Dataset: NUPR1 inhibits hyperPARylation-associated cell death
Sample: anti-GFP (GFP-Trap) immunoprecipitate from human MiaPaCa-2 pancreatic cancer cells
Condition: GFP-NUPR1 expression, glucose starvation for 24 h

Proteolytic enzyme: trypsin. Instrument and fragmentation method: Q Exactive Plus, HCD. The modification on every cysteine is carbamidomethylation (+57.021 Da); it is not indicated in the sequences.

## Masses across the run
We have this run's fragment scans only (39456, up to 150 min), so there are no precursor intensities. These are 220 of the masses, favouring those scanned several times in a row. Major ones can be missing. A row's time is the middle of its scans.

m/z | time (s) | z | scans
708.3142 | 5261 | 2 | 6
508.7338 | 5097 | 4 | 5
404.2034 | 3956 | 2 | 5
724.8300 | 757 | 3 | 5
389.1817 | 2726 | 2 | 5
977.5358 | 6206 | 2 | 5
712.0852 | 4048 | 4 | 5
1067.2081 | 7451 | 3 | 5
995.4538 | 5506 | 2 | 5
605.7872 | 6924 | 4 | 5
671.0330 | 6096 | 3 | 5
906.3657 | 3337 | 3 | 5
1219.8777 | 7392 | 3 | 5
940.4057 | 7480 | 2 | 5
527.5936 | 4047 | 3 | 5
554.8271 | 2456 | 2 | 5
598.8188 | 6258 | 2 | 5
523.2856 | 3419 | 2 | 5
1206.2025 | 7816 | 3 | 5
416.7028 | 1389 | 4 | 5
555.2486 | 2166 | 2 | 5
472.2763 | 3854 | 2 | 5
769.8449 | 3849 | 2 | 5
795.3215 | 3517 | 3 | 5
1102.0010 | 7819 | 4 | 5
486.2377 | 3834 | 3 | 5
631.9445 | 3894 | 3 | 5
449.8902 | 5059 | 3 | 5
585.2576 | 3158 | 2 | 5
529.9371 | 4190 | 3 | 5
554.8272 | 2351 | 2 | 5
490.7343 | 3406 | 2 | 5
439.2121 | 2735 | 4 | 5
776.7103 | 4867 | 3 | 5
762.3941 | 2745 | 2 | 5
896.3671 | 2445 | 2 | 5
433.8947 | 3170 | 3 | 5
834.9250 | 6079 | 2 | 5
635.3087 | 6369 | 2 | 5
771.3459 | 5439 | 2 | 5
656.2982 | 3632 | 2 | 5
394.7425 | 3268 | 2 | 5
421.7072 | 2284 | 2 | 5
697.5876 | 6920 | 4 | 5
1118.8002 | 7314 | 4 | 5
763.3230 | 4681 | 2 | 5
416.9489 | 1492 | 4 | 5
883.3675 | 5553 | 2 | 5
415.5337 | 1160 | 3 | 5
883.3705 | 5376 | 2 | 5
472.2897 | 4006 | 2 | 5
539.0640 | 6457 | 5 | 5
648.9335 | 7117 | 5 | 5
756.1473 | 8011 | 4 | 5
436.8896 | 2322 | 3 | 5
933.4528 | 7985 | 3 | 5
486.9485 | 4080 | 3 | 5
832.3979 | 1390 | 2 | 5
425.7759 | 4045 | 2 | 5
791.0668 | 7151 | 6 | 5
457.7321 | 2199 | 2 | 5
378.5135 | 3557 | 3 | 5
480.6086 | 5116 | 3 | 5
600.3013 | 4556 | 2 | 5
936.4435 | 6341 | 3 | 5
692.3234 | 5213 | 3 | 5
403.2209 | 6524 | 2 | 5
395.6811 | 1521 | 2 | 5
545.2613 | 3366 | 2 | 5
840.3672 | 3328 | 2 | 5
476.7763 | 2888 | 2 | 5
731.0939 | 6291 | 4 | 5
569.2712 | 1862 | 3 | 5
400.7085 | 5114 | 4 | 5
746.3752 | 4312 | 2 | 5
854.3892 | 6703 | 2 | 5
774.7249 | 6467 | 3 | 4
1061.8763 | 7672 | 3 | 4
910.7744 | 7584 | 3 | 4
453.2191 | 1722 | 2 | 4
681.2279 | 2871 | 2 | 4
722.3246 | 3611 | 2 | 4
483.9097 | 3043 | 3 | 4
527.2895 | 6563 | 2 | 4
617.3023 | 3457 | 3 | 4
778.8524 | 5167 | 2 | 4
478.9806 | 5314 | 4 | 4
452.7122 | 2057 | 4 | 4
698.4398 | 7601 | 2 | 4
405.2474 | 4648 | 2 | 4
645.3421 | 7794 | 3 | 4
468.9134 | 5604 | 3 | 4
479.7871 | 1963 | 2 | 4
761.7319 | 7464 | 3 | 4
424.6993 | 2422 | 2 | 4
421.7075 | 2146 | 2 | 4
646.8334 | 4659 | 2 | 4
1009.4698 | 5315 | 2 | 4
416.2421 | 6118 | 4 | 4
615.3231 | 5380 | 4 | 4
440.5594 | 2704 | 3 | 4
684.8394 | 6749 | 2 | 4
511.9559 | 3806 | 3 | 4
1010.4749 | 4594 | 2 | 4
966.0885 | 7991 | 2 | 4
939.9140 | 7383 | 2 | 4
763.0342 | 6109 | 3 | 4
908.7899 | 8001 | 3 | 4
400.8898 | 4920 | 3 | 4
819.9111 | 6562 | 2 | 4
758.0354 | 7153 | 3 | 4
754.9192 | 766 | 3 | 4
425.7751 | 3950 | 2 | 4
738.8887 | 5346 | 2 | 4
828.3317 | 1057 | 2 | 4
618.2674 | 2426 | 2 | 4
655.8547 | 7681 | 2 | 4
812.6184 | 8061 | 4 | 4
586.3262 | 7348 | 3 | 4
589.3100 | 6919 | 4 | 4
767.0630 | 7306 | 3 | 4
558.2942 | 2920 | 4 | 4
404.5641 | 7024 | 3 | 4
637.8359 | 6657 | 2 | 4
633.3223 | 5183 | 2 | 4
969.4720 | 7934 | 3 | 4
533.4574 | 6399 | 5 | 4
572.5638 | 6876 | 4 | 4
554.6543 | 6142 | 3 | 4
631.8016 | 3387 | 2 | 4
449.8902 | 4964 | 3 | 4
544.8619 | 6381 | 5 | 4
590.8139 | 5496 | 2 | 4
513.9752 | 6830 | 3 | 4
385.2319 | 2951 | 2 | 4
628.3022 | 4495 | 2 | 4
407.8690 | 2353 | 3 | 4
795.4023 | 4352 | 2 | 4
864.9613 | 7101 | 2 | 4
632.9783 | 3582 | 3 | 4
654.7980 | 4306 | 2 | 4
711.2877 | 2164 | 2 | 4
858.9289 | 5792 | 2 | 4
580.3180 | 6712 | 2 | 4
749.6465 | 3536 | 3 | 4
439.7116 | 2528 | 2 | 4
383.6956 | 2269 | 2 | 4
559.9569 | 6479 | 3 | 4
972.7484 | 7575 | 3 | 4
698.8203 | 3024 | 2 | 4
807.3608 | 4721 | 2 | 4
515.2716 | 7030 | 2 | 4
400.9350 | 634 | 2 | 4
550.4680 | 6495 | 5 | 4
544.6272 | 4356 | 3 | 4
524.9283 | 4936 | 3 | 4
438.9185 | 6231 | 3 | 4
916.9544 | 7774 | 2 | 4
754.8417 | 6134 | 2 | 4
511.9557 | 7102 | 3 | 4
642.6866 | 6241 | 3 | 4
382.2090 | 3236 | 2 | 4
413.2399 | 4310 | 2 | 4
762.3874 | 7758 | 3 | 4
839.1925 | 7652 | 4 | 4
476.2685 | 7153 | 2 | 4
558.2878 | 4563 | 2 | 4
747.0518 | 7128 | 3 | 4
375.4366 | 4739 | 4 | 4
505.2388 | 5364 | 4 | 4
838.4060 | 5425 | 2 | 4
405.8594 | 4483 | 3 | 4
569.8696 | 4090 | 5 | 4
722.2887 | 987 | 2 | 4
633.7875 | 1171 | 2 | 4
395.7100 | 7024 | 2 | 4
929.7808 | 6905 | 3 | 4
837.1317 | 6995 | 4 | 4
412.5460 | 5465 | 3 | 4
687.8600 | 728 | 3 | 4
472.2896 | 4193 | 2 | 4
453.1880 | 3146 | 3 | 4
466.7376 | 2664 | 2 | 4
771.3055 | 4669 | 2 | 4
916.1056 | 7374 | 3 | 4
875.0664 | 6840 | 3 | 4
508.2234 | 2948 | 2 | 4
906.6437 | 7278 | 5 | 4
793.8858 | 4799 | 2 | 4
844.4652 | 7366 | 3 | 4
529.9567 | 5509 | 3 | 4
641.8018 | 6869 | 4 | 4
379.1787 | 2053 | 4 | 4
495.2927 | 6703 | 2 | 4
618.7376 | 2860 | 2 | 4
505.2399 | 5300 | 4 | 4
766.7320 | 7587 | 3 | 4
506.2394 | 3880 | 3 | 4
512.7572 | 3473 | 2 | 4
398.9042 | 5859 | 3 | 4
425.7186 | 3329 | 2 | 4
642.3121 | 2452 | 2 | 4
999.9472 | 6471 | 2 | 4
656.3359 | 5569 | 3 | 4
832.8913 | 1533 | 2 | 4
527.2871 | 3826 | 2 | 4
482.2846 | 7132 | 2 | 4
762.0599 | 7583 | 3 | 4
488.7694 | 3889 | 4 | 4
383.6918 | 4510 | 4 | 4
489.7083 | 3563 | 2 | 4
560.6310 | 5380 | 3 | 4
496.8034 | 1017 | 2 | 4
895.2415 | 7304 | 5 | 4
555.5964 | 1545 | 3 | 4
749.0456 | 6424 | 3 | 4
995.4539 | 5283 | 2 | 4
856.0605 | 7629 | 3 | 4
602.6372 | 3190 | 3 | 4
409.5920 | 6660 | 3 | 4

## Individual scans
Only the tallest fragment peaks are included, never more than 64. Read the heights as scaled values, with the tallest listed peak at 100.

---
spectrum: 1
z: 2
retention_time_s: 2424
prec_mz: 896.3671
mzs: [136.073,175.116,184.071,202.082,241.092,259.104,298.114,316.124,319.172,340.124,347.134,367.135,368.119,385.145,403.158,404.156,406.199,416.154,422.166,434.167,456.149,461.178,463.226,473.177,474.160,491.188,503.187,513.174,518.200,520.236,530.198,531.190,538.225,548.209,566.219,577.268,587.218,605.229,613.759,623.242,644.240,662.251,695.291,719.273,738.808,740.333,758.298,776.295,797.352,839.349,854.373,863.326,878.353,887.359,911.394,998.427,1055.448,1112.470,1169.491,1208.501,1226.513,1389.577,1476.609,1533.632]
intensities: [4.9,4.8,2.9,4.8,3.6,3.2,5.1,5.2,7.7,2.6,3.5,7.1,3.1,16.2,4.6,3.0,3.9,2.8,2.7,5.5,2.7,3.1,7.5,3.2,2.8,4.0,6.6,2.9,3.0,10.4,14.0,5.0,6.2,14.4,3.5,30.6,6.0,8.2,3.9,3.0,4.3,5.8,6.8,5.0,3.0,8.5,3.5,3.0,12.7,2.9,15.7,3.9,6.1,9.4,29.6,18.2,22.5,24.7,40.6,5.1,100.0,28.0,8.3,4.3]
Annotated peaks: [(319.172, "y3 +GSR"), (463.226, "y5 +GS"), (577.268, "y7 +GG"), (740.333, "y8 +Y"), (797.352, "y9 +G"), (854.373, "y10 +G"), (911.394, "y11 +G"), (998.427, "y12 +S"), (1055.448, "y13 +G"), (1112.470, "y14 +G"), (1169.491, "y15 +G"), (1226.513, "y16 +G"), (613.759, "y16²⁺"), (1389.577, "y17 +Y"), (695.291, "y17²⁺"), (1476.609, "y18 +S"), (738.808, "y18²⁺"), (1533.632, "y19 +G"), (839.349, "y21²⁺ +SG"), (202.082, "b3 +GGS"), (259.104, "b4 +G"), (316.124, "b5 +G"), (403.158, "b6 +S"), (566.219, "b7 +Y"), (623.242, "b8 +G"), (1208.501, "y16-H2O"), (184.071, "b3-H2O"), (241.092, "b4-H2O"), (298.114, "b5-H2O"), (385.145, "b6-H2O"), (548.209, "b7-H2O"), (605.229, "b8-H2O"), (662.251, "b9-H2O"), (719.273, "b10-H2O"), (776.295, "b11-H2O"), (863.326, "b12-H2O"), (538.225, "a7"), (887.359, "precursor-H2O²⁺"), (136.073, "immonium Y")]
Best match: GGSGGSYGGGGSGGGYGGGSGSR
Match probability: 0.99

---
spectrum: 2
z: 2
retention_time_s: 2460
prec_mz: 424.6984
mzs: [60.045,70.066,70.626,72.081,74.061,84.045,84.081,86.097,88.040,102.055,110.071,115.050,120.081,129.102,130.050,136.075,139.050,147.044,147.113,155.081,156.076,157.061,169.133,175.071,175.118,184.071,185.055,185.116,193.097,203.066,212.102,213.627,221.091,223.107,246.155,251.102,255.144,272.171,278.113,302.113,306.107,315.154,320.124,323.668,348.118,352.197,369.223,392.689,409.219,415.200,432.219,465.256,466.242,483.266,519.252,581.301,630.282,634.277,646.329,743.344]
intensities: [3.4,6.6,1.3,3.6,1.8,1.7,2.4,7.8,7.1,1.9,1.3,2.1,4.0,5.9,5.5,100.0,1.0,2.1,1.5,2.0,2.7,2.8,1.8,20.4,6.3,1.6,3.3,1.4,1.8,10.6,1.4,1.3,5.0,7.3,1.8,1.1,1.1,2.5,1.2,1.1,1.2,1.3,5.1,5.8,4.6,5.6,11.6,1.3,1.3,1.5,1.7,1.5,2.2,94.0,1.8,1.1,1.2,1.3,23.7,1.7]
Annotated peaks: [(175.118, "y1 +R"), (272.171, "y2 +P"), (369.223, "y3 +P"), (213.627, "y4²⁺ +G"), (483.266, "y5 +G"), (646.329, "y6 +Y"), (323.668, "y6²⁺"), (203.066, "b2 +DS"), (255.144, "y2-NH3"), (352.197, "y3-NH3"), (409.219, "y4-NH3"), (466.242, "y5-NH3"), (315.154, "y6-NH3²⁺"), (185.055, "b2-H2O"), (348.118, "b3-H2O"), (88.040, "a1"), (175.071, "a2"), (115.050, "int GG"), (155.081, "int GP"), (193.097, "int YG-CO"), (212.102, "int GGP"), (221.091, "int YG"), (223.107, "int SY-CO"), (251.102, "int SY"), (278.113, "int YGG"), (60.045, "immonium S"), (70.066, "immonium P"), (136.075, "immonium Y")]
Best match: DSYGGPPR
Match probability: 0.99

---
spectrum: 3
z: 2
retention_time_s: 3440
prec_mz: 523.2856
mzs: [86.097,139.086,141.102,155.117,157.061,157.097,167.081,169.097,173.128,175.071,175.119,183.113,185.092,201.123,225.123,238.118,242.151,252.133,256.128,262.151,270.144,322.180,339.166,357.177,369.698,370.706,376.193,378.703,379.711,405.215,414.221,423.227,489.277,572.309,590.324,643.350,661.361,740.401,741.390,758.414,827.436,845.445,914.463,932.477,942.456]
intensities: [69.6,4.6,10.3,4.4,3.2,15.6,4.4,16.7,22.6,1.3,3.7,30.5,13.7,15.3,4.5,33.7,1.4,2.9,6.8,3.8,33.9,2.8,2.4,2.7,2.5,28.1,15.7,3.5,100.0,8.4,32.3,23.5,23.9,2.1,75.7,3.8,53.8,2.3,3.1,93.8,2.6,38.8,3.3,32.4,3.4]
Annotated peaks: [(175.119, "y1 +R"), (262.151, "y2 +S"), (376.193, "y3 +N"), (489.277, "y4 +L"), (590.324, "y5 +T"), (661.361, "y6 +A"), (758.414, "y7 +P"), (379.711, "y7²⁺"), (845.445, "y8 +S"), (423.227, "y8²⁺"), (932.477, "y9 +S"), (201.123, "b2 +LS"), (572.309, "y5-H2O"), (643.350, "y6-H2O"), (322.180, "y6-H2O²⁺"), (740.401, "y7-H2O"), (741.390, "y7-NH3"), (370.706, "y7-H2O²⁺"), (827.436, "y8-H2O"), (414.221, "y8-H2O²⁺"), (914.463, "y9-H2O"), (183.113, "b2-H2O"), (270.144, "b3-H2O"), (173.128, "a2"), (141.102, "int PA-CO"), (157.061, "int SS-H2O"), (157.097, "int SP-CO"), (167.081, "int SP-H2O"), (169.097, "int PA"), (175.071, "int SS"), (185.092, "int SP"), (238.118, "int SPA-H2O"), (256.128, "int SPA"), (357.177, "int SPAT"), (86.097, "immonium L/I")]
Best match: LSSPATLNSR
Match probability: 0.99

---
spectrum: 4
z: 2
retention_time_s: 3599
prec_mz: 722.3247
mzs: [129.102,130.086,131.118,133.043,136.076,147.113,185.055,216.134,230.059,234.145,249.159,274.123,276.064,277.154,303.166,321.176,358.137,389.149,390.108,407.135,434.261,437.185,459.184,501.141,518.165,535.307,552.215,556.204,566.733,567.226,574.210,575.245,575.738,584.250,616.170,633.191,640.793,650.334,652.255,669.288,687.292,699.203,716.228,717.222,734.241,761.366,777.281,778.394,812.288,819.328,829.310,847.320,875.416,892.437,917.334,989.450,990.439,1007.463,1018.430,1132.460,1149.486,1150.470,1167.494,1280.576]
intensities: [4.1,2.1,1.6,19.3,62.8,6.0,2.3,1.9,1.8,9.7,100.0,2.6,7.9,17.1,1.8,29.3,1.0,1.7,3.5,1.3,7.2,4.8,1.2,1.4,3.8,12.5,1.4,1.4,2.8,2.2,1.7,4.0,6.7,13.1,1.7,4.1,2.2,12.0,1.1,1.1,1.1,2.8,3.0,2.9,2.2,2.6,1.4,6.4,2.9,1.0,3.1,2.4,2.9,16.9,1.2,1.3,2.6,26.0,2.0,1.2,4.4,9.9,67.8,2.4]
Annotated peaks: [(147.113, "y1 +K"), (234.145, "y2 +S"), (321.176, "y3 +S"), (434.261, "y4 +I"), (535.307, "y5 +T"), (650.334, "y6 +D"), (778.394, "y7 +Q"), (892.437, "y8 +N"), (1007.463, "y9 +D"), (1167.494, "y10 +C"), (584.250, "y10²⁺"), (1280.576, "y11 +I"), (640.793, "y11²⁺"), (277.154, "b2 +YI"), (437.185, "b3 +C"), (552.215, "b4 +D"), (129.102, "y1-H2O"), (130.086, "y1-NH3"), (216.134, "y2-H2O"), (303.166, "y3-H2O"), (761.366, "y7-NH3"), (875.416, "y8-NH3"), (989.450, "y9-H2O"), (990.439, "y9-NH3"), (1149.486, "y10-H2O"), (1150.470, "y10-NH3"), (575.245, "y10-H2O²⁺"), (575.738, "y10-NH3²⁺"), (777.281, "b6-NH3"), (249.159, "a2"), (274.123, "int IC"), (276.064, "int CD"), (358.137, "int DNQ"), (389.149, "int ICD"), (390.108, "int CDN"), (459.184, "int NQDT"), (518.165, "int CDNQ"), (133.043, "immonium C(cam)"), (136.076, "immonium Y")]
Best match: YICDNQDTISSK
Match probability: 0.99

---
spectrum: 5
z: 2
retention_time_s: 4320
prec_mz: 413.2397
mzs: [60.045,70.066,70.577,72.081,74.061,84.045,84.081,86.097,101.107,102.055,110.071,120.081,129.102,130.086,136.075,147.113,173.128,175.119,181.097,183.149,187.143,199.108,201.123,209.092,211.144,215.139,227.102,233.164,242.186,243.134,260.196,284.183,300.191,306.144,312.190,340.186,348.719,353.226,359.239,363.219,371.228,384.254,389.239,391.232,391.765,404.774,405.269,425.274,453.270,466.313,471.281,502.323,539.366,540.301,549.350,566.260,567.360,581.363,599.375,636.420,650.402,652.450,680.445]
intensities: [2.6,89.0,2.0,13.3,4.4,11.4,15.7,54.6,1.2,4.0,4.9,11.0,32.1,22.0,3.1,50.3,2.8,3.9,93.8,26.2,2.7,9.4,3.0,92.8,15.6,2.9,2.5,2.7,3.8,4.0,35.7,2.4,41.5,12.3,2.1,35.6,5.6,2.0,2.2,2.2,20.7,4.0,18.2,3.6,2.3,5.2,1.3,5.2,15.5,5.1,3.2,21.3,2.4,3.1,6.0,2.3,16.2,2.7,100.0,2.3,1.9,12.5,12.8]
Annotated peaks: [(147.113, "y1 +K"), (260.196, "y2 +L"), (389.239, "y3 +E"), (502.323, "y4 +L"), (599.375, "y5 +P"), (300.191, "y5²⁺"), (348.719, "y6²⁺ +P"), (227.102, "b2 +EP"), (129.102, "y1-H2O"), (130.086, "y1-NH3"), (242.186, "y2-H2O"), (371.228, "y3-H2O"), (581.363, "y5-H2O"), (209.092, "b2-H2O"), (306.144, "b3-H2O"), (102.055, "a1"), (199.108, "a2"), (183.149, "int PL-CO"), (211.144, "int PL"), (215.139, "int LE-CO"), (243.134, "int LE"), (340.186, "int PLE"), (453.270, "int PLEL"), (70.066, "immonium P"), (84.045, "immonium E-H2O"), (84.081, "immonium K-NH3"), (86.097, "immonium L/I"), (101.107, "immonium K")]
Best match: EPPLELK
Match probability: 0.99

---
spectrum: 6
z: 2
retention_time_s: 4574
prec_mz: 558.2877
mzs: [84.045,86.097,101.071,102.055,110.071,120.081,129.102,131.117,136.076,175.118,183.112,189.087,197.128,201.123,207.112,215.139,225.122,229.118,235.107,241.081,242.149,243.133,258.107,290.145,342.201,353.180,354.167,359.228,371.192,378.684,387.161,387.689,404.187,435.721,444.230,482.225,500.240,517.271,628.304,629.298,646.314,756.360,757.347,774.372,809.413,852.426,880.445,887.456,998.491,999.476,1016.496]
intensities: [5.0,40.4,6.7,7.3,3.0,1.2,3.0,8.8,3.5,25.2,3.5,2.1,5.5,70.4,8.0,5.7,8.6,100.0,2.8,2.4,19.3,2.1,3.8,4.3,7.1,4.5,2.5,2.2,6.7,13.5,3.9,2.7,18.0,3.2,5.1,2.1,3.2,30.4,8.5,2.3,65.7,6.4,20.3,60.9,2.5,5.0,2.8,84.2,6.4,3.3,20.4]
Annotated peaks: [(175.118, "y1 +R"), (290.145, "y2 +D"), (404.187, "y3 +N"), (517.271, "y4 +L"), (646.314, "y5 +E"), (774.372, "y6 +Q"), (387.689, "y6²⁺"), (887.456, "y7 +L"), (444.230, "y7²⁺"), (1016.496, "y8 +E"), (229.118, "b2 +VE"), (342.201, "b3 +L"), (387.161, "y3-NH3"), (500.240, "y4-NH3"), (628.304, "y5-H2O"), (756.360, "y6-H2O"), (757.347, "y6-NH3"), (378.684, "y6-H2O²⁺"), (435.721, "y7-NH3²⁺"), (998.491, "y8-H2O"), (999.476, "y8-NH3"), (201.123, "a2"), (215.139, "int EL-CO"), (225.122, "int EL-H2O"), (242.149, "int LQ"), (243.133, "int EL"), (258.107, "int QE"), (353.180, "int ELQ-H2O"), (371.192, "int ELQ"), (84.045, "immonium E-H2O"), (86.097, "immonium L/I"), (101.071, "immonium Q"), (102.055, "immonium E")]
Best match: VELQELNDR
Match probability: 0.99

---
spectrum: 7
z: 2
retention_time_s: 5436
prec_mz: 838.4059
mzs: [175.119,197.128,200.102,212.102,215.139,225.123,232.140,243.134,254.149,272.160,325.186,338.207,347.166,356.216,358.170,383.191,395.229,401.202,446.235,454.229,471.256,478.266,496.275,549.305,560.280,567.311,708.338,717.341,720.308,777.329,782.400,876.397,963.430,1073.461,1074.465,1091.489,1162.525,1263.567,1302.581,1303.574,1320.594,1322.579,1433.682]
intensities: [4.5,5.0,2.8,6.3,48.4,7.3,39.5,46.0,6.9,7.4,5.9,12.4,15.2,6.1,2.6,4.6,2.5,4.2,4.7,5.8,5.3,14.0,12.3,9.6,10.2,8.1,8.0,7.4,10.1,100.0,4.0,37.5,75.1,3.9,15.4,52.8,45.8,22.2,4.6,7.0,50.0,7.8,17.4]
Annotated peaks: [(175.119, "y1 +R"), (232.140, "y2 +G"), (347.166, "y3 +D"), (446.235, "y4 +V"), (560.280, "y5 +N"), (720.308, "y6 +C"), (777.329, "y7 +G"), (876.397, "y8 +V"), (963.430, "y9 +S"), (1091.489, "y10 +Q"), (1162.525, "y11 +A"), (1263.567, "y12 +T"), (1320.594, "y13 +G"), (1433.682, "y14 +L"), (717.341, "y14²⁺"), (243.134, "b2 +EI"), (356.216, "b3 +L"), (1074.465, "y10-NH3"), (1302.581, "y13-H2O"), (1303.574, "y13-NH3"), (708.338, "y14-H2O²⁺"), (225.123, "b2-H2O"), (338.207, "b3-H2O"), (395.229, "b4-H2O"), (496.275, "b5-H2O"), (567.311, "b6-H2O"), (782.400, "b8-H2O"), (215.139, "a2"), (200.102, "int AQ"), (254.149, "int LGT-H2O"), (272.160, "int LGT"), (358.170, "int GTAQ")]
Best match: EILGTAQSVGCNVDGR
Match probability: 0.99

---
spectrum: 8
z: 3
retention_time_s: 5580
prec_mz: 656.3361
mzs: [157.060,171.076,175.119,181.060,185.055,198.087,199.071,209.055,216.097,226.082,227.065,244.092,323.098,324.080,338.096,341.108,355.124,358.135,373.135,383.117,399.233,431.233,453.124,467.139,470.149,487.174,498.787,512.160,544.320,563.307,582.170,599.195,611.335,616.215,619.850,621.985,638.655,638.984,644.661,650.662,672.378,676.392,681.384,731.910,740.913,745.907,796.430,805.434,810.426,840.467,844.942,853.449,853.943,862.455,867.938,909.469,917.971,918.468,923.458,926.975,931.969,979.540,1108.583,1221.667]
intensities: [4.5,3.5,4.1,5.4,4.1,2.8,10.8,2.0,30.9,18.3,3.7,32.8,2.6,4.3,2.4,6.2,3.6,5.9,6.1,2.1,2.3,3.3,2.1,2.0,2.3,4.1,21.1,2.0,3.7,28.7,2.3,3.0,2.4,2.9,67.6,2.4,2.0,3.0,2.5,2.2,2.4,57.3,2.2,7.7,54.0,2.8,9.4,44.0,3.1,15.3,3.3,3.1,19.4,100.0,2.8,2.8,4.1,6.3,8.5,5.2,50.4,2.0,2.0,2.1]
Annotated peaks: [(175.119, "y1 +R"), (431.233, "y4 +ANA"), (544.320, "y5 +L"), (672.378, "y6 +Q"), (840.467, "y8 +PA"), (498.787, "y9²⁺ +R"), (563.307, "y10²⁺ +E"), (619.850, "y11²⁺ +L"), (676.392, "y12²⁺ +I"), (740.913, "y13²⁺ +E"), (805.434, "y14²⁺ +E"), (862.455, "y15²⁺ +N"), (926.975, "y16²⁺ +E"), (244.092, "b2 +NE"), (358.135, "b3 +N"), (487.174, "b4 +E"), (616.215, "b5 +E"), (979.540, "y9-NH3"), (1108.583, "y10-NH3"), (1221.667, "y11-NH3"), (611.335, "y11-NH3²⁺"), (731.910, "y13-H2O²⁺"), (796.430, "y14-H2O²⁺"), (853.449, "y15-H2O²⁺"), (853.943, "y15-NH3²⁺"), (917.971, "y16-H2O²⁺"), (918.468, "y16-NH3²⁺"), (226.082, "b2-H2O"), (227.065, "b2-NH3"), (341.108, "b3-NH3"), (470.149, "b4-NH3"), (599.195, "b5-NH3"), (216.097, "a2"), (650.662, "precursor-NH3³⁺"), (355.124, "int ENE-H2O"), (373.135, "int ENE"), (399.233, "int LER")]
Best match: NENEEILERPAQLANAR
Match probability: 0.99

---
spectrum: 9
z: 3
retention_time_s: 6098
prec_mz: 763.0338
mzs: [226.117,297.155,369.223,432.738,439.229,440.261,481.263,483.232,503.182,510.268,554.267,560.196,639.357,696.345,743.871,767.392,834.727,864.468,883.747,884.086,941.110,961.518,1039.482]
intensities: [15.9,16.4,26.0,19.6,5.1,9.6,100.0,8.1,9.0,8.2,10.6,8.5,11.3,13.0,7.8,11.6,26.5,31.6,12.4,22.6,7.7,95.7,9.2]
Annotated peaks: [(369.223, "y3 +PPR"), (440.261, "y4 +A"), (639.357, "y6 +AQ"), (864.468, "y8 +PQ"), (432.738, "y8²⁺"), (961.518, "y9 +P"), (481.263, "y9²⁺"), (439.229, "b5"), (510.268, "b6 +A"), (696.345, "b7 +W"), (226.117, "int PQ"), (297.155, "int APQ"), (483.232, "int PQAW"), (503.182, "int PM[Oxidation]EE")]
Best match: AAAPQAWAGPM[Oxidation]EEPPQAQAPPR
Match probability: 0.90

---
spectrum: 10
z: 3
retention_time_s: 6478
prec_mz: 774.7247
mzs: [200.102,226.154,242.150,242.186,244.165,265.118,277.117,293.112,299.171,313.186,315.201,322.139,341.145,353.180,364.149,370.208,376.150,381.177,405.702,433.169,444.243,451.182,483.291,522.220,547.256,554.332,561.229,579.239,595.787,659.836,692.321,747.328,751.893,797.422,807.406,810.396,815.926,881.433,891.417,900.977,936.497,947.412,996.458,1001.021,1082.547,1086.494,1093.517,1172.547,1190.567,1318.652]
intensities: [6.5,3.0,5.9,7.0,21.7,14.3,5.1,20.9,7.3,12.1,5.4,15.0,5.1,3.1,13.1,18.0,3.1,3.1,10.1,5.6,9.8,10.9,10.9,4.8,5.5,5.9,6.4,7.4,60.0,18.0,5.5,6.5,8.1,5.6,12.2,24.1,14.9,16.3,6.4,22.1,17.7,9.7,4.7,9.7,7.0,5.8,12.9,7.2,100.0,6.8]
Annotated peaks: [(244.165, "y2 +PK"), (315.201, "y3 +A"), (444.243, "y4 +E"), (810.396, "y8"), (405.702, "y8²⁺"), (881.433, "y9 +A"), (996.458, "y10 +D"), (1093.517, "y11 +P"), (547.256, "y11²⁺"), (1190.567, "y12 +P"), (595.787, "y12²⁺"), (1318.652, "y13 +K"), (659.836, "y13²⁺"), (751.893, "y15²⁺ +AL"), (815.926, "y16²⁺ +Q"), (900.977, "y18²⁺ +GI"), (936.497, "y19²⁺ +A"), (1001.021, "y20²⁺ +E"), (1082.547, "y21²⁺ +Y"), (322.139, "b3 +SAY"), (451.182, "b4 +E"), (522.220, "b5 +A"), (579.239, "b6 +G"), (692.321, "b7 +I"), (891.417, "b9 +QA"), (226.154, "y2-H2O"), (1172.547, "y12-H2O"), (807.406, "y16-NH3²⁺"), (433.169, "b4-H2O"), (561.229, "b6-H2O"), (200.102, "int QA"), (242.150, "int IQ"), (242.186, "int LK"), (265.118, "int YE-CO"), (293.112, "int YE"), (299.171, "int GIQ"), (313.186, "int IQA"), (341.145, "int DAPG"), (364.149, "int AYE"), (370.208, "int AGIQ"), (381.177, "int PPDA")]
Best match: SAYEAGIQALKPPDAPGPDEAPK
Match probability: 0.99

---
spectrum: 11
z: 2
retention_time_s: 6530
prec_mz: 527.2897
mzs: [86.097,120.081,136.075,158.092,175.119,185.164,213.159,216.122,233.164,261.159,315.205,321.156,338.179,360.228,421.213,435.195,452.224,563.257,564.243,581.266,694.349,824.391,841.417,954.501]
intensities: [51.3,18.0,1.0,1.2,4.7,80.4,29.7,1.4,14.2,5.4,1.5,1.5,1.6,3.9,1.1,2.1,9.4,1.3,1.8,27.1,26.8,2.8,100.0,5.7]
Annotated peaks: [(175.119, "y1 +R"), (338.179, "y2 +Y"), (452.224, "y3 +N"), (581.266, "y4 +E"), (694.349, "y5 +L"), (841.417, "y6 +F"), (421.213, "y6²⁺"), (954.501, "y7 +I"), (213.159, "b2 +VI"), (360.228, "b3 +F"), (158.092, "y1-NH3"), (321.156, "y2-NH3"), (435.195, "y3-NH3"), (563.257, "y4-H2O"), (564.243, "y4-NH3"), (824.391, "y6-NH3"), (185.164, "a2"), (233.164, "int IF-CO"), (261.159, "int IF"), (86.097, "immonium L/I"), (120.081, "immonium F"), (136.075, "immonium Y")]
Best match: VIFLENYR
Match probability: 0.99

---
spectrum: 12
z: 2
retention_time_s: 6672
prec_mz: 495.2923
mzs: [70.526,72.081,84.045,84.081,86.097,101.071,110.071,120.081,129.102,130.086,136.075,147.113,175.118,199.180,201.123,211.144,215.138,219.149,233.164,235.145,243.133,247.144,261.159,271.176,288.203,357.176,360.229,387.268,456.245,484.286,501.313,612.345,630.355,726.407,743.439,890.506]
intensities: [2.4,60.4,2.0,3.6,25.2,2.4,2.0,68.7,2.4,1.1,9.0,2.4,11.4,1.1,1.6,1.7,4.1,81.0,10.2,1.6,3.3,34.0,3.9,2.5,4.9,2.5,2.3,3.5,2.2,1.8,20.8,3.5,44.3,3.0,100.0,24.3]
Annotated peaks: [(175.118, "y1 +R"), (288.203, "y2 +I"), (387.268, "y3 +V"), (501.313, "y4 +N"), (630.355, "y5 +E"), (743.439, "y6 +L"), (890.506, "y7 +F"), (247.144, "b2 +VF"), (360.229, "b3 +L"), (271.176, "y2-NH3"), (484.286, "y4-NH3"), (612.345, "y5-H2O"), (726.407, "y6-NH3"), (219.149, "a2"), (215.138, "int LE-CO"), (233.164, "int FL-CO"), (243.133, "int LE"), (261.159, "int FL"), (357.176, "int LEN"), (456.245, "int LENV"), (72.081, "immonium V"), (84.045, "immonium E-H2O"), (86.097, "immonium L/I"), (120.081, "immonium F")]
Best match: VFLENVIR
Match probability: 0.99

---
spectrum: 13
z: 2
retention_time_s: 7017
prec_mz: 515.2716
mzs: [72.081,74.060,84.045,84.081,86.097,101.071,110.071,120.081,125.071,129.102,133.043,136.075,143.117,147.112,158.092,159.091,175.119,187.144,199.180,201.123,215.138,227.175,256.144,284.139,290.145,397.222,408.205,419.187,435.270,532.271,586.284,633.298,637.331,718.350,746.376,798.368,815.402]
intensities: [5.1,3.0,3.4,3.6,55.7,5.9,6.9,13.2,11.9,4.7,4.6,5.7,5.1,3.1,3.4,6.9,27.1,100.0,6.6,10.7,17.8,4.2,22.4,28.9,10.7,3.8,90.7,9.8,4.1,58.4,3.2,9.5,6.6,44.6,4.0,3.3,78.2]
Annotated peaks: [(175.119, "y1 +R"), (290.145, "y2 +D"), (419.187, "y3 +E"), (532.271, "y4 +L"), (718.350, "y5 +W"), (815.402, "y6 +P"), (408.205, "y6²⁺"), (215.138, "b2 +TI"), (158.092, "y1-NH3"), (798.368, "y6-NH3"), (74.060, "a1"), (187.144, "a2"), (256.144, "int PW-CO"), (284.139, "int PW"), (397.222, "int IPW"), (84.045, "immonium E-H2O"), (86.097, "immonium L/I"), (159.091, "immonium W")]
Best match: TIPWLEDR
Match probability: 0.99

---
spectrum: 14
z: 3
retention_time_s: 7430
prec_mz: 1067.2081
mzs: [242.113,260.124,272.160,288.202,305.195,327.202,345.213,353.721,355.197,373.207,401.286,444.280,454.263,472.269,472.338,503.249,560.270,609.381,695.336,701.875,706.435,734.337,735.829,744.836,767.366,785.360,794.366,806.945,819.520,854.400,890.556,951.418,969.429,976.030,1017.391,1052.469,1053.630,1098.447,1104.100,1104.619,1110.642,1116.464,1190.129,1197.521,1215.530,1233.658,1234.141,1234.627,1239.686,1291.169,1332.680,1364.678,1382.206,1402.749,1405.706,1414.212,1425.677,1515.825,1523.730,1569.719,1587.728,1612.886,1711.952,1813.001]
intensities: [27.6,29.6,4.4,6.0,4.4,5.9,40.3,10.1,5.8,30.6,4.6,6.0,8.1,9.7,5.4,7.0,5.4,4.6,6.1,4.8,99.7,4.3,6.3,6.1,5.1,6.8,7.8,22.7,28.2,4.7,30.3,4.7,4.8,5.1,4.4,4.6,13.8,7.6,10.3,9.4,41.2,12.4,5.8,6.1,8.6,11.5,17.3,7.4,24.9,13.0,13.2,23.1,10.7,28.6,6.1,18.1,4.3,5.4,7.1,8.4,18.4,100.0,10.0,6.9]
Annotated peaks: [(288.202, "y2 +LR"), (401.286, "y3 +I"), (609.381, "y5 +HA"), (305.195, "y5²⁺"), (706.435, "y6 +P"), (353.721, "y6²⁺"), (819.520, "y7 +L"), (890.556, "y8 +A"), (1053.630, "y9 +Y"), (1110.642, "y10 +G"), (1239.686, "y11 +E"), (1402.749, "y12 +Y"), (701.875, "y12²⁺"), (1515.825, "y13 +I"), (1612.886, "y14 +P"), (806.945, "y14²⁺"), (1711.952, "y15 +V"), (1813.001, "y16 +T"), (1104.100, "y20²⁺"), (1190.129, "y22²⁺ +GD"), (1364.678, "y25²⁺ +M[Oxidation]DS"), (1414.212, "y26²⁺ +V"), (260.124, "b3 +TTG"), (373.207, "b4 +I"), (734.337, "b7 +VM[Oxidation]D"), (744.836, "b15²⁺"), (1587.728, "b16 +V"), (794.366, "b16²⁺"), (345.213, "y6-NH3²⁺"), (1332.680, "y25-CH4SO²⁺"), (1382.206, "y26-CH4SO²⁺"), (1405.706, "y26-NH3²⁺"), (242.113, "b3-H2O"), (355.197, "b4-H2O"), (454.263, "b5-H2O"), (735.829, "b15-H2O²⁺"), (1523.730, "b16-CH4SO"), (1569.719, "b16-H2O"), (785.360, "b16-H2O²⁺"), (272.160, "int TGI"), (503.249, "int PIYE"), (560.270, "int PIYEG")]
Best match: TTGIVM[Oxidation]DSGDGVTHTVPIYEGYALPHAILR
Match probability: 0.99

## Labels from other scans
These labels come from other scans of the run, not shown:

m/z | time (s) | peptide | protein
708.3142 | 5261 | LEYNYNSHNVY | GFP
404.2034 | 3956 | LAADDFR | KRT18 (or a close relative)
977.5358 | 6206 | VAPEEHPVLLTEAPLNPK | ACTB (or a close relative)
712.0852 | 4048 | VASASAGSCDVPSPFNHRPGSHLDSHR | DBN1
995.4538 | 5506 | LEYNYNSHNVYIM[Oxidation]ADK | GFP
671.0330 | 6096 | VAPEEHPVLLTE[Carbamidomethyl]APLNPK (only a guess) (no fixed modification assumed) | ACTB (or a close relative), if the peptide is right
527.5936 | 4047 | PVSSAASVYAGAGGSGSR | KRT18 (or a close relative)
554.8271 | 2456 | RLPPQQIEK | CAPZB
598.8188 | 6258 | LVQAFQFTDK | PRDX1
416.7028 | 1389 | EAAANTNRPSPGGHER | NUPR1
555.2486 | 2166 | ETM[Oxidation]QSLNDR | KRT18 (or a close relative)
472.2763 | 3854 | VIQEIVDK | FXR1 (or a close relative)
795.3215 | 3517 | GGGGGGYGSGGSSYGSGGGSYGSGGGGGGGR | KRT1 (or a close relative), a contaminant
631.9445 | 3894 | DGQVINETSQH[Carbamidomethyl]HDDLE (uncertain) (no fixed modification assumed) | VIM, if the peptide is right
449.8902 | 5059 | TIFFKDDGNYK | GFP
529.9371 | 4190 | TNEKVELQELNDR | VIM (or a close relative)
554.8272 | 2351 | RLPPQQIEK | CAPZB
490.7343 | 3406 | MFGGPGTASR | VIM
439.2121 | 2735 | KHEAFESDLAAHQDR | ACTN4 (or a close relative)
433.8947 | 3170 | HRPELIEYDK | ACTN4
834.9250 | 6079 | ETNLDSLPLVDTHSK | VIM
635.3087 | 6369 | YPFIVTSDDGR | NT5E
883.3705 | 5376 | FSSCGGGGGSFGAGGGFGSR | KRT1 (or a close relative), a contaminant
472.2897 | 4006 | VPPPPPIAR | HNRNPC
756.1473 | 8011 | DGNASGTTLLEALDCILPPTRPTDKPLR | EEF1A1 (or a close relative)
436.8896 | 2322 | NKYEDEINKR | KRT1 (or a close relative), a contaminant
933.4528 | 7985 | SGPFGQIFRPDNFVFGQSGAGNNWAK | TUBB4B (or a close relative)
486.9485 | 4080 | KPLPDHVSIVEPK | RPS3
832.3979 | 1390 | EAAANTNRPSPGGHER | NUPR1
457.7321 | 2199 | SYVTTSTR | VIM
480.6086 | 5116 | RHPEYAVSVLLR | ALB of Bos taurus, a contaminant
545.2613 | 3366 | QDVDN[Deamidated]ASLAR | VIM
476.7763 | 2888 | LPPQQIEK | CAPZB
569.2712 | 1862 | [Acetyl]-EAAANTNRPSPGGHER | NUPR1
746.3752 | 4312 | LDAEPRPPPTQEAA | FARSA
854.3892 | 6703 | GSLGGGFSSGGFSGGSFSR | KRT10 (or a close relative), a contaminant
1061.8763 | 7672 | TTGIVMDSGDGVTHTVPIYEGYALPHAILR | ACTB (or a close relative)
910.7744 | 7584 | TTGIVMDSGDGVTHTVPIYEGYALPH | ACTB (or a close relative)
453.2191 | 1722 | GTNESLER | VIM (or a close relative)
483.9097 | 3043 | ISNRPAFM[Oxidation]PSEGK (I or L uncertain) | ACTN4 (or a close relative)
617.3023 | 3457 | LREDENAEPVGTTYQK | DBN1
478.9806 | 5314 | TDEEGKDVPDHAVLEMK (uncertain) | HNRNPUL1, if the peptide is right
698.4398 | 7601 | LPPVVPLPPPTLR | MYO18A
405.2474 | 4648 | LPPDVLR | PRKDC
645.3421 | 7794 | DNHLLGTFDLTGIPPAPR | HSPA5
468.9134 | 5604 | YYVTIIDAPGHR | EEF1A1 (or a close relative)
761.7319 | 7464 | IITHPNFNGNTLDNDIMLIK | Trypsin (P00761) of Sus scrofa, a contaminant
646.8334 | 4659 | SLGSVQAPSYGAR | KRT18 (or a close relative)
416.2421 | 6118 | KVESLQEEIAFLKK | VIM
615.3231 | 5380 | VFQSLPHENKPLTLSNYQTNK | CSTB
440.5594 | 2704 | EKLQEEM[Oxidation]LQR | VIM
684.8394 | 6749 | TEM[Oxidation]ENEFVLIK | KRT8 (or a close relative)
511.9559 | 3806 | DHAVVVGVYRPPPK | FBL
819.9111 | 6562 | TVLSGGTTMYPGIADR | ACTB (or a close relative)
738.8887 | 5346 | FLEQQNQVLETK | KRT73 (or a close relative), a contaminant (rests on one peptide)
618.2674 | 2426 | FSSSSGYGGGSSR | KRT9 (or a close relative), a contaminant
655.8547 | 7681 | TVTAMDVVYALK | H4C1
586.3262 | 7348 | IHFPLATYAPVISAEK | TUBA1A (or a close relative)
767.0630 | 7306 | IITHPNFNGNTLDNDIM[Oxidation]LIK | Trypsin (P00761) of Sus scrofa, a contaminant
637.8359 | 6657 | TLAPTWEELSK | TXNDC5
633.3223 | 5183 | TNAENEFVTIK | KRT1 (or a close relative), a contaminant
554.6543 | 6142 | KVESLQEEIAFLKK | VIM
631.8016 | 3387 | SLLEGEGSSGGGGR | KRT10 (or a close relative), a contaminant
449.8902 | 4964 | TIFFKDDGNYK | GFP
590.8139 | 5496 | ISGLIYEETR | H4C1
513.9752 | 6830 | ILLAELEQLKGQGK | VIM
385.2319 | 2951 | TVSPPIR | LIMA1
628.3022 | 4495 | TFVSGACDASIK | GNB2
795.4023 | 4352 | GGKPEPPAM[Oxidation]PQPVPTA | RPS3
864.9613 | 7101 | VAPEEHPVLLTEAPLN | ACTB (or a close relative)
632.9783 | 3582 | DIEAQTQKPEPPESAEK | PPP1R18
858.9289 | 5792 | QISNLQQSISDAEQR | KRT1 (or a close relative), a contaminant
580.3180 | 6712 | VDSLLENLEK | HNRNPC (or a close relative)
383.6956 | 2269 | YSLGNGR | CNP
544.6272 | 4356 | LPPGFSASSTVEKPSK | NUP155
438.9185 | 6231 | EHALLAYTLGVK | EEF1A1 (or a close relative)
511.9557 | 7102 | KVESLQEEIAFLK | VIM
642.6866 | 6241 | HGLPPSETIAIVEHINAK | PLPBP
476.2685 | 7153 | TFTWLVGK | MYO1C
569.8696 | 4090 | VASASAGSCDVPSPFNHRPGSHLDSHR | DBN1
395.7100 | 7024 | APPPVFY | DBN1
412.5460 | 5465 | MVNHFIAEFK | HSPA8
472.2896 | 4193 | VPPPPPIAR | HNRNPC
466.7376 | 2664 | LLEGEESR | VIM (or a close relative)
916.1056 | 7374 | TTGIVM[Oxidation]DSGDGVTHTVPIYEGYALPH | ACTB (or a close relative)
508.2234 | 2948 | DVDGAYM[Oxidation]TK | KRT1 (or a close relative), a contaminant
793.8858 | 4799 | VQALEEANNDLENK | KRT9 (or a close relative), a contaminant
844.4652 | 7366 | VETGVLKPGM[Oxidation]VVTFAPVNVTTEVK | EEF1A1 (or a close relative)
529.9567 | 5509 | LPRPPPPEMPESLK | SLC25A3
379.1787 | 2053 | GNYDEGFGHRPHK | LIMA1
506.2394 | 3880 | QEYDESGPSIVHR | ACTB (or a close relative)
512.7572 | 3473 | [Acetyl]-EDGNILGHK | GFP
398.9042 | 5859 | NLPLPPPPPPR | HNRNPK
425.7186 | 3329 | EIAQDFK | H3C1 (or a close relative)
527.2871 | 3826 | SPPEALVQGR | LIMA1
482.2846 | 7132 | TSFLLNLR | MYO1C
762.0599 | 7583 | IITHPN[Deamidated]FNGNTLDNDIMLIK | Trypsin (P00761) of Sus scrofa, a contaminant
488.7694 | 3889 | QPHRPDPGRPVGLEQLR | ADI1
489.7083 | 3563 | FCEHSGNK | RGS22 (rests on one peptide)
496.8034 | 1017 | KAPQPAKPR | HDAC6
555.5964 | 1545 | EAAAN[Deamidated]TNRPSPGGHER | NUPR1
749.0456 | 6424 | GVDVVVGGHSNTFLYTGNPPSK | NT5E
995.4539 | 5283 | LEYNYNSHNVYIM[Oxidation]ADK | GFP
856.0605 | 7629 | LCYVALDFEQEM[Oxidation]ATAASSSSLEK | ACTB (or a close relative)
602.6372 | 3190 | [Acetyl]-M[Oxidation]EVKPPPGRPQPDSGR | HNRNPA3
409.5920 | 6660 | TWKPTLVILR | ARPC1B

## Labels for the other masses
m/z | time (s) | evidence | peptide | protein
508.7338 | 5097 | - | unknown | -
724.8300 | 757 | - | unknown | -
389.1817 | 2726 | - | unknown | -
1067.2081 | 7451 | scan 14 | TTGIVM[Oxidation]DSGDGVTHTVPIYEGYALPHAILR | ACTB (or a close relative)
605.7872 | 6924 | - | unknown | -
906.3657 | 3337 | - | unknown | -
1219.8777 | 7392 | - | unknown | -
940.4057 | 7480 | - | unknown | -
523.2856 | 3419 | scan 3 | LSSPATLNSR | Trypsin (P00761) of Sus scrofa, a contaminant
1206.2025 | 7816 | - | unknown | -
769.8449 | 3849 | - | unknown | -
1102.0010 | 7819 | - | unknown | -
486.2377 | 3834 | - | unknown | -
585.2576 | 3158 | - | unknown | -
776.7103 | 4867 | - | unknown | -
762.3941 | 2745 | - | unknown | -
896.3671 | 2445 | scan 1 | GGSGGSYGGGGSGGGYGGGSGSR | KRT9 (or a close relative), a contaminant
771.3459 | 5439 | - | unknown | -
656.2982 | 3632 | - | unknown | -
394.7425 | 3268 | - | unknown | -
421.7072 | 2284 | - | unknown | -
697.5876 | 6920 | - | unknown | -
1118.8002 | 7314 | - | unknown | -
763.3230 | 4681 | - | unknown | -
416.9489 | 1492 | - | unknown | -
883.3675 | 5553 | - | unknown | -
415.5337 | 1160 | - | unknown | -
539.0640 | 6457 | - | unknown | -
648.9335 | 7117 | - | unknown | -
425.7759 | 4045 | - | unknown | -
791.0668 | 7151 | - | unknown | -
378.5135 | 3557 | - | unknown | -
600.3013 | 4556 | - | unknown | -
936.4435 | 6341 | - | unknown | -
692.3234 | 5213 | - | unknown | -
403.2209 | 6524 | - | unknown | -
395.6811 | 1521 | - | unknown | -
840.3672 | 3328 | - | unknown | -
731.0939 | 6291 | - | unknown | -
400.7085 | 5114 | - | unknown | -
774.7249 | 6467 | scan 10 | SAYEAGIQALKPPDAPGPDEAPK | PPP1R9B
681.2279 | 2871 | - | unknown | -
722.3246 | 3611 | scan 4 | YICDNQDTISSK | ALB of Bos taurus, a contaminant
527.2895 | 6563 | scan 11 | VIFLENYR | PYGB (or a close relative)
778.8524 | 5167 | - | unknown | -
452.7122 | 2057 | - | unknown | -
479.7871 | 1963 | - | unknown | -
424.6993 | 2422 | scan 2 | DSYGGPPR | RBMX (or a close relative)
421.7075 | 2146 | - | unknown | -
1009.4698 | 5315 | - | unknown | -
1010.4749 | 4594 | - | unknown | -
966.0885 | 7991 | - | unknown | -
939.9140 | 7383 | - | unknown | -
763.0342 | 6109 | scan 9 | AAAPQAWAGPM[Oxidation]EEPPQAQAPPR | DBN1
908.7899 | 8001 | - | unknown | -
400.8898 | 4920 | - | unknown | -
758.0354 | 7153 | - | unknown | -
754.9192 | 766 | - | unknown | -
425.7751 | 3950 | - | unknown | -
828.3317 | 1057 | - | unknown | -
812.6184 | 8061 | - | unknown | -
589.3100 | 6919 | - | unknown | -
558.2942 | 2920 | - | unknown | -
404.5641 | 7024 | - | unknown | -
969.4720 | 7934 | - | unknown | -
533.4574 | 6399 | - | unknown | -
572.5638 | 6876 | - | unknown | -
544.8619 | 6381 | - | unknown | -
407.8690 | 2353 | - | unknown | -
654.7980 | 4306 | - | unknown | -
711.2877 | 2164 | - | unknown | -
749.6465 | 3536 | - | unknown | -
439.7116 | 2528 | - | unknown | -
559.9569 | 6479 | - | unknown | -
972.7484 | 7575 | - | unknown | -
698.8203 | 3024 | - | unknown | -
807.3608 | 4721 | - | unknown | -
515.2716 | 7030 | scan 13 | TIPWLEDR | ACTN4
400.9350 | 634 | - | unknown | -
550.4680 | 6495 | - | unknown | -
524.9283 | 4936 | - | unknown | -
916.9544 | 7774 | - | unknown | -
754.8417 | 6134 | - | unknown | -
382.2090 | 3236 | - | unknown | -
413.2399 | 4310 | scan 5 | EPPLELK | ARPC2
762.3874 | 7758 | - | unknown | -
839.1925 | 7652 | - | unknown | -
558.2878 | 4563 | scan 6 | VELQELNDR | VIM (or a close relative)
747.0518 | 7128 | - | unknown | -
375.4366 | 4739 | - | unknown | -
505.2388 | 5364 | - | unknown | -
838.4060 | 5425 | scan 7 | EILGTAQSVGCNVDGR | RPL12
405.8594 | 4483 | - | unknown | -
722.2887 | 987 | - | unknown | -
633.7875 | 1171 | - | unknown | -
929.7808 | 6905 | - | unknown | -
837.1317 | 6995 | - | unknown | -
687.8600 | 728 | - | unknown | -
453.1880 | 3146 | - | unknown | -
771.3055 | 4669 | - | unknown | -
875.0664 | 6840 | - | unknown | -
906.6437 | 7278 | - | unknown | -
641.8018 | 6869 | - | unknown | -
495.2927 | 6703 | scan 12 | VFLENVIR | H4C1
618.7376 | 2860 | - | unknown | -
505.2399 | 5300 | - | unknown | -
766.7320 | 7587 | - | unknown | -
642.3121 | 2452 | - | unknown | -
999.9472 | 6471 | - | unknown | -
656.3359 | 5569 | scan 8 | NENEEILERPAQLANAR | LIMA1
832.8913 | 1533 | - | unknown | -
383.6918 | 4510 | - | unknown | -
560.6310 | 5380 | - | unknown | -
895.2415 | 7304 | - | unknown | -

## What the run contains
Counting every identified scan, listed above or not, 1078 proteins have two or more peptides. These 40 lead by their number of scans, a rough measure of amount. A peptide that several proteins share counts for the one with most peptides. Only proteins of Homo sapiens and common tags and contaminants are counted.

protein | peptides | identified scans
Actin, cytoplasmic 1 (ACTB, P60709) | 55 | 769
Vimentin (VIM, P08670) | 64 | 594
Green fluorescent protein (GFP, P42212, Aequorea victoria) | 29 | 369
Plectin (PLEC, Q15149) | 205 | 298
LIM domain and actin-binding protein 1 (LIMA1, Q9UHB6) | 62 | 174
Keratin, type II cytoskeletal 1 (KRT1, P04264), a common contaminant | 49 | 168
Alpha-actinin-4 (ACTN4, O43707) | 61 | 162
Keratin, type II cytoskeletal 8 (KRT8, P05787) | 33 | 139
Heat shock cognate 71 kDa protein (HSPA8, P11142) | 41 | 136
Keratin, type I cytoskeletal 18 (KRT18, P05783) | 37 | 129
Neuroblast differentiation-associated protein AHNAK (AHNAK, Q09666) | 105 | 125
Unconventional myosin-XVIIIa (MYO18A, Q92614) | 79 | 125
Tubulin beta-4B chain (TUBB4B, P68371) | 25 | 116
Keratin, type I cytoskeletal 9 (KRT9, P35527), a common contaminant | 34 | 109
Trypsin (P00761, Sus scrofa), a common contaminant | 18 | 108
Keratin, type I cytoskeletal 10 (KRT10, P13645), a common contaminant | 30 | 98
Fatty acid synthase (FASN, P49327) | 65 | 95
Filamin-B (FLNB, O75369) | 71 | 91
Glycogen phosphorylase, brain form (PYGB, P11216) | 42 | 90
Spectrin alpha chain, non-erythrocytic 1 (SPTAN1, Q13813) | 75 | 88
Drebrin (DBN1, Q16643) | 32 | 88
Filamin-A (FLNA, P21333) | 64 | 82
Spectrin beta chain, non-erythrocytic 1 (SPTBN1, Q01082) | 63 | 81
Albumin (ALB, P02769, Bos taurus), a common contaminant | 38 | 76
Tubulin alpha-1A chain (TUBA1A, Q71U36) (or a close relative) | 25 | 70
DNA-dependent protein kinase catalytic subunit (PRKDC, P78527) | 62 | 69
Unconventional myosin-Ic (MYO1C, O00159) | 38 | 69
Elongation factor 1-alpha 1 (EEF1A1, P68104) (or a close relative) | 21 | 69
Myoferlin (MYOF, Q9NZM1) | 56 | 68
Supervillin (SVIL, O95425) | 54 | 68
5'-nucleotidase (NT5E, P21589) | 30 | 68
Peroxiredoxin-1 (PRDX1, Q06830) | 15 | 65
Stress-70 protein, mitochondrial (HSPA9, P38646) | 31 | 64
Prelamin-A/C (LMNA, P02545) | 39 | 63
Dynamin-like GTPase OPA1, mitochondrial (OPA1, O60313) | 39 | 61
F-actin-capping protein subunit beta (CAPZB, P47756) | 21 | 60
Keratin, type II cytoskeletal 2 epidermal (KRT2, P35908), a common contaminant | 29 | 59
Endoplasmic reticulum chaperone BiP (HSPA5, P11021) | 34 | 58
Heat shock protein HSP 90-beta (HSP90AB1, P08238) | 32 | 54
Multifunctional protein CAD (CAD, P27708) | 45 | 53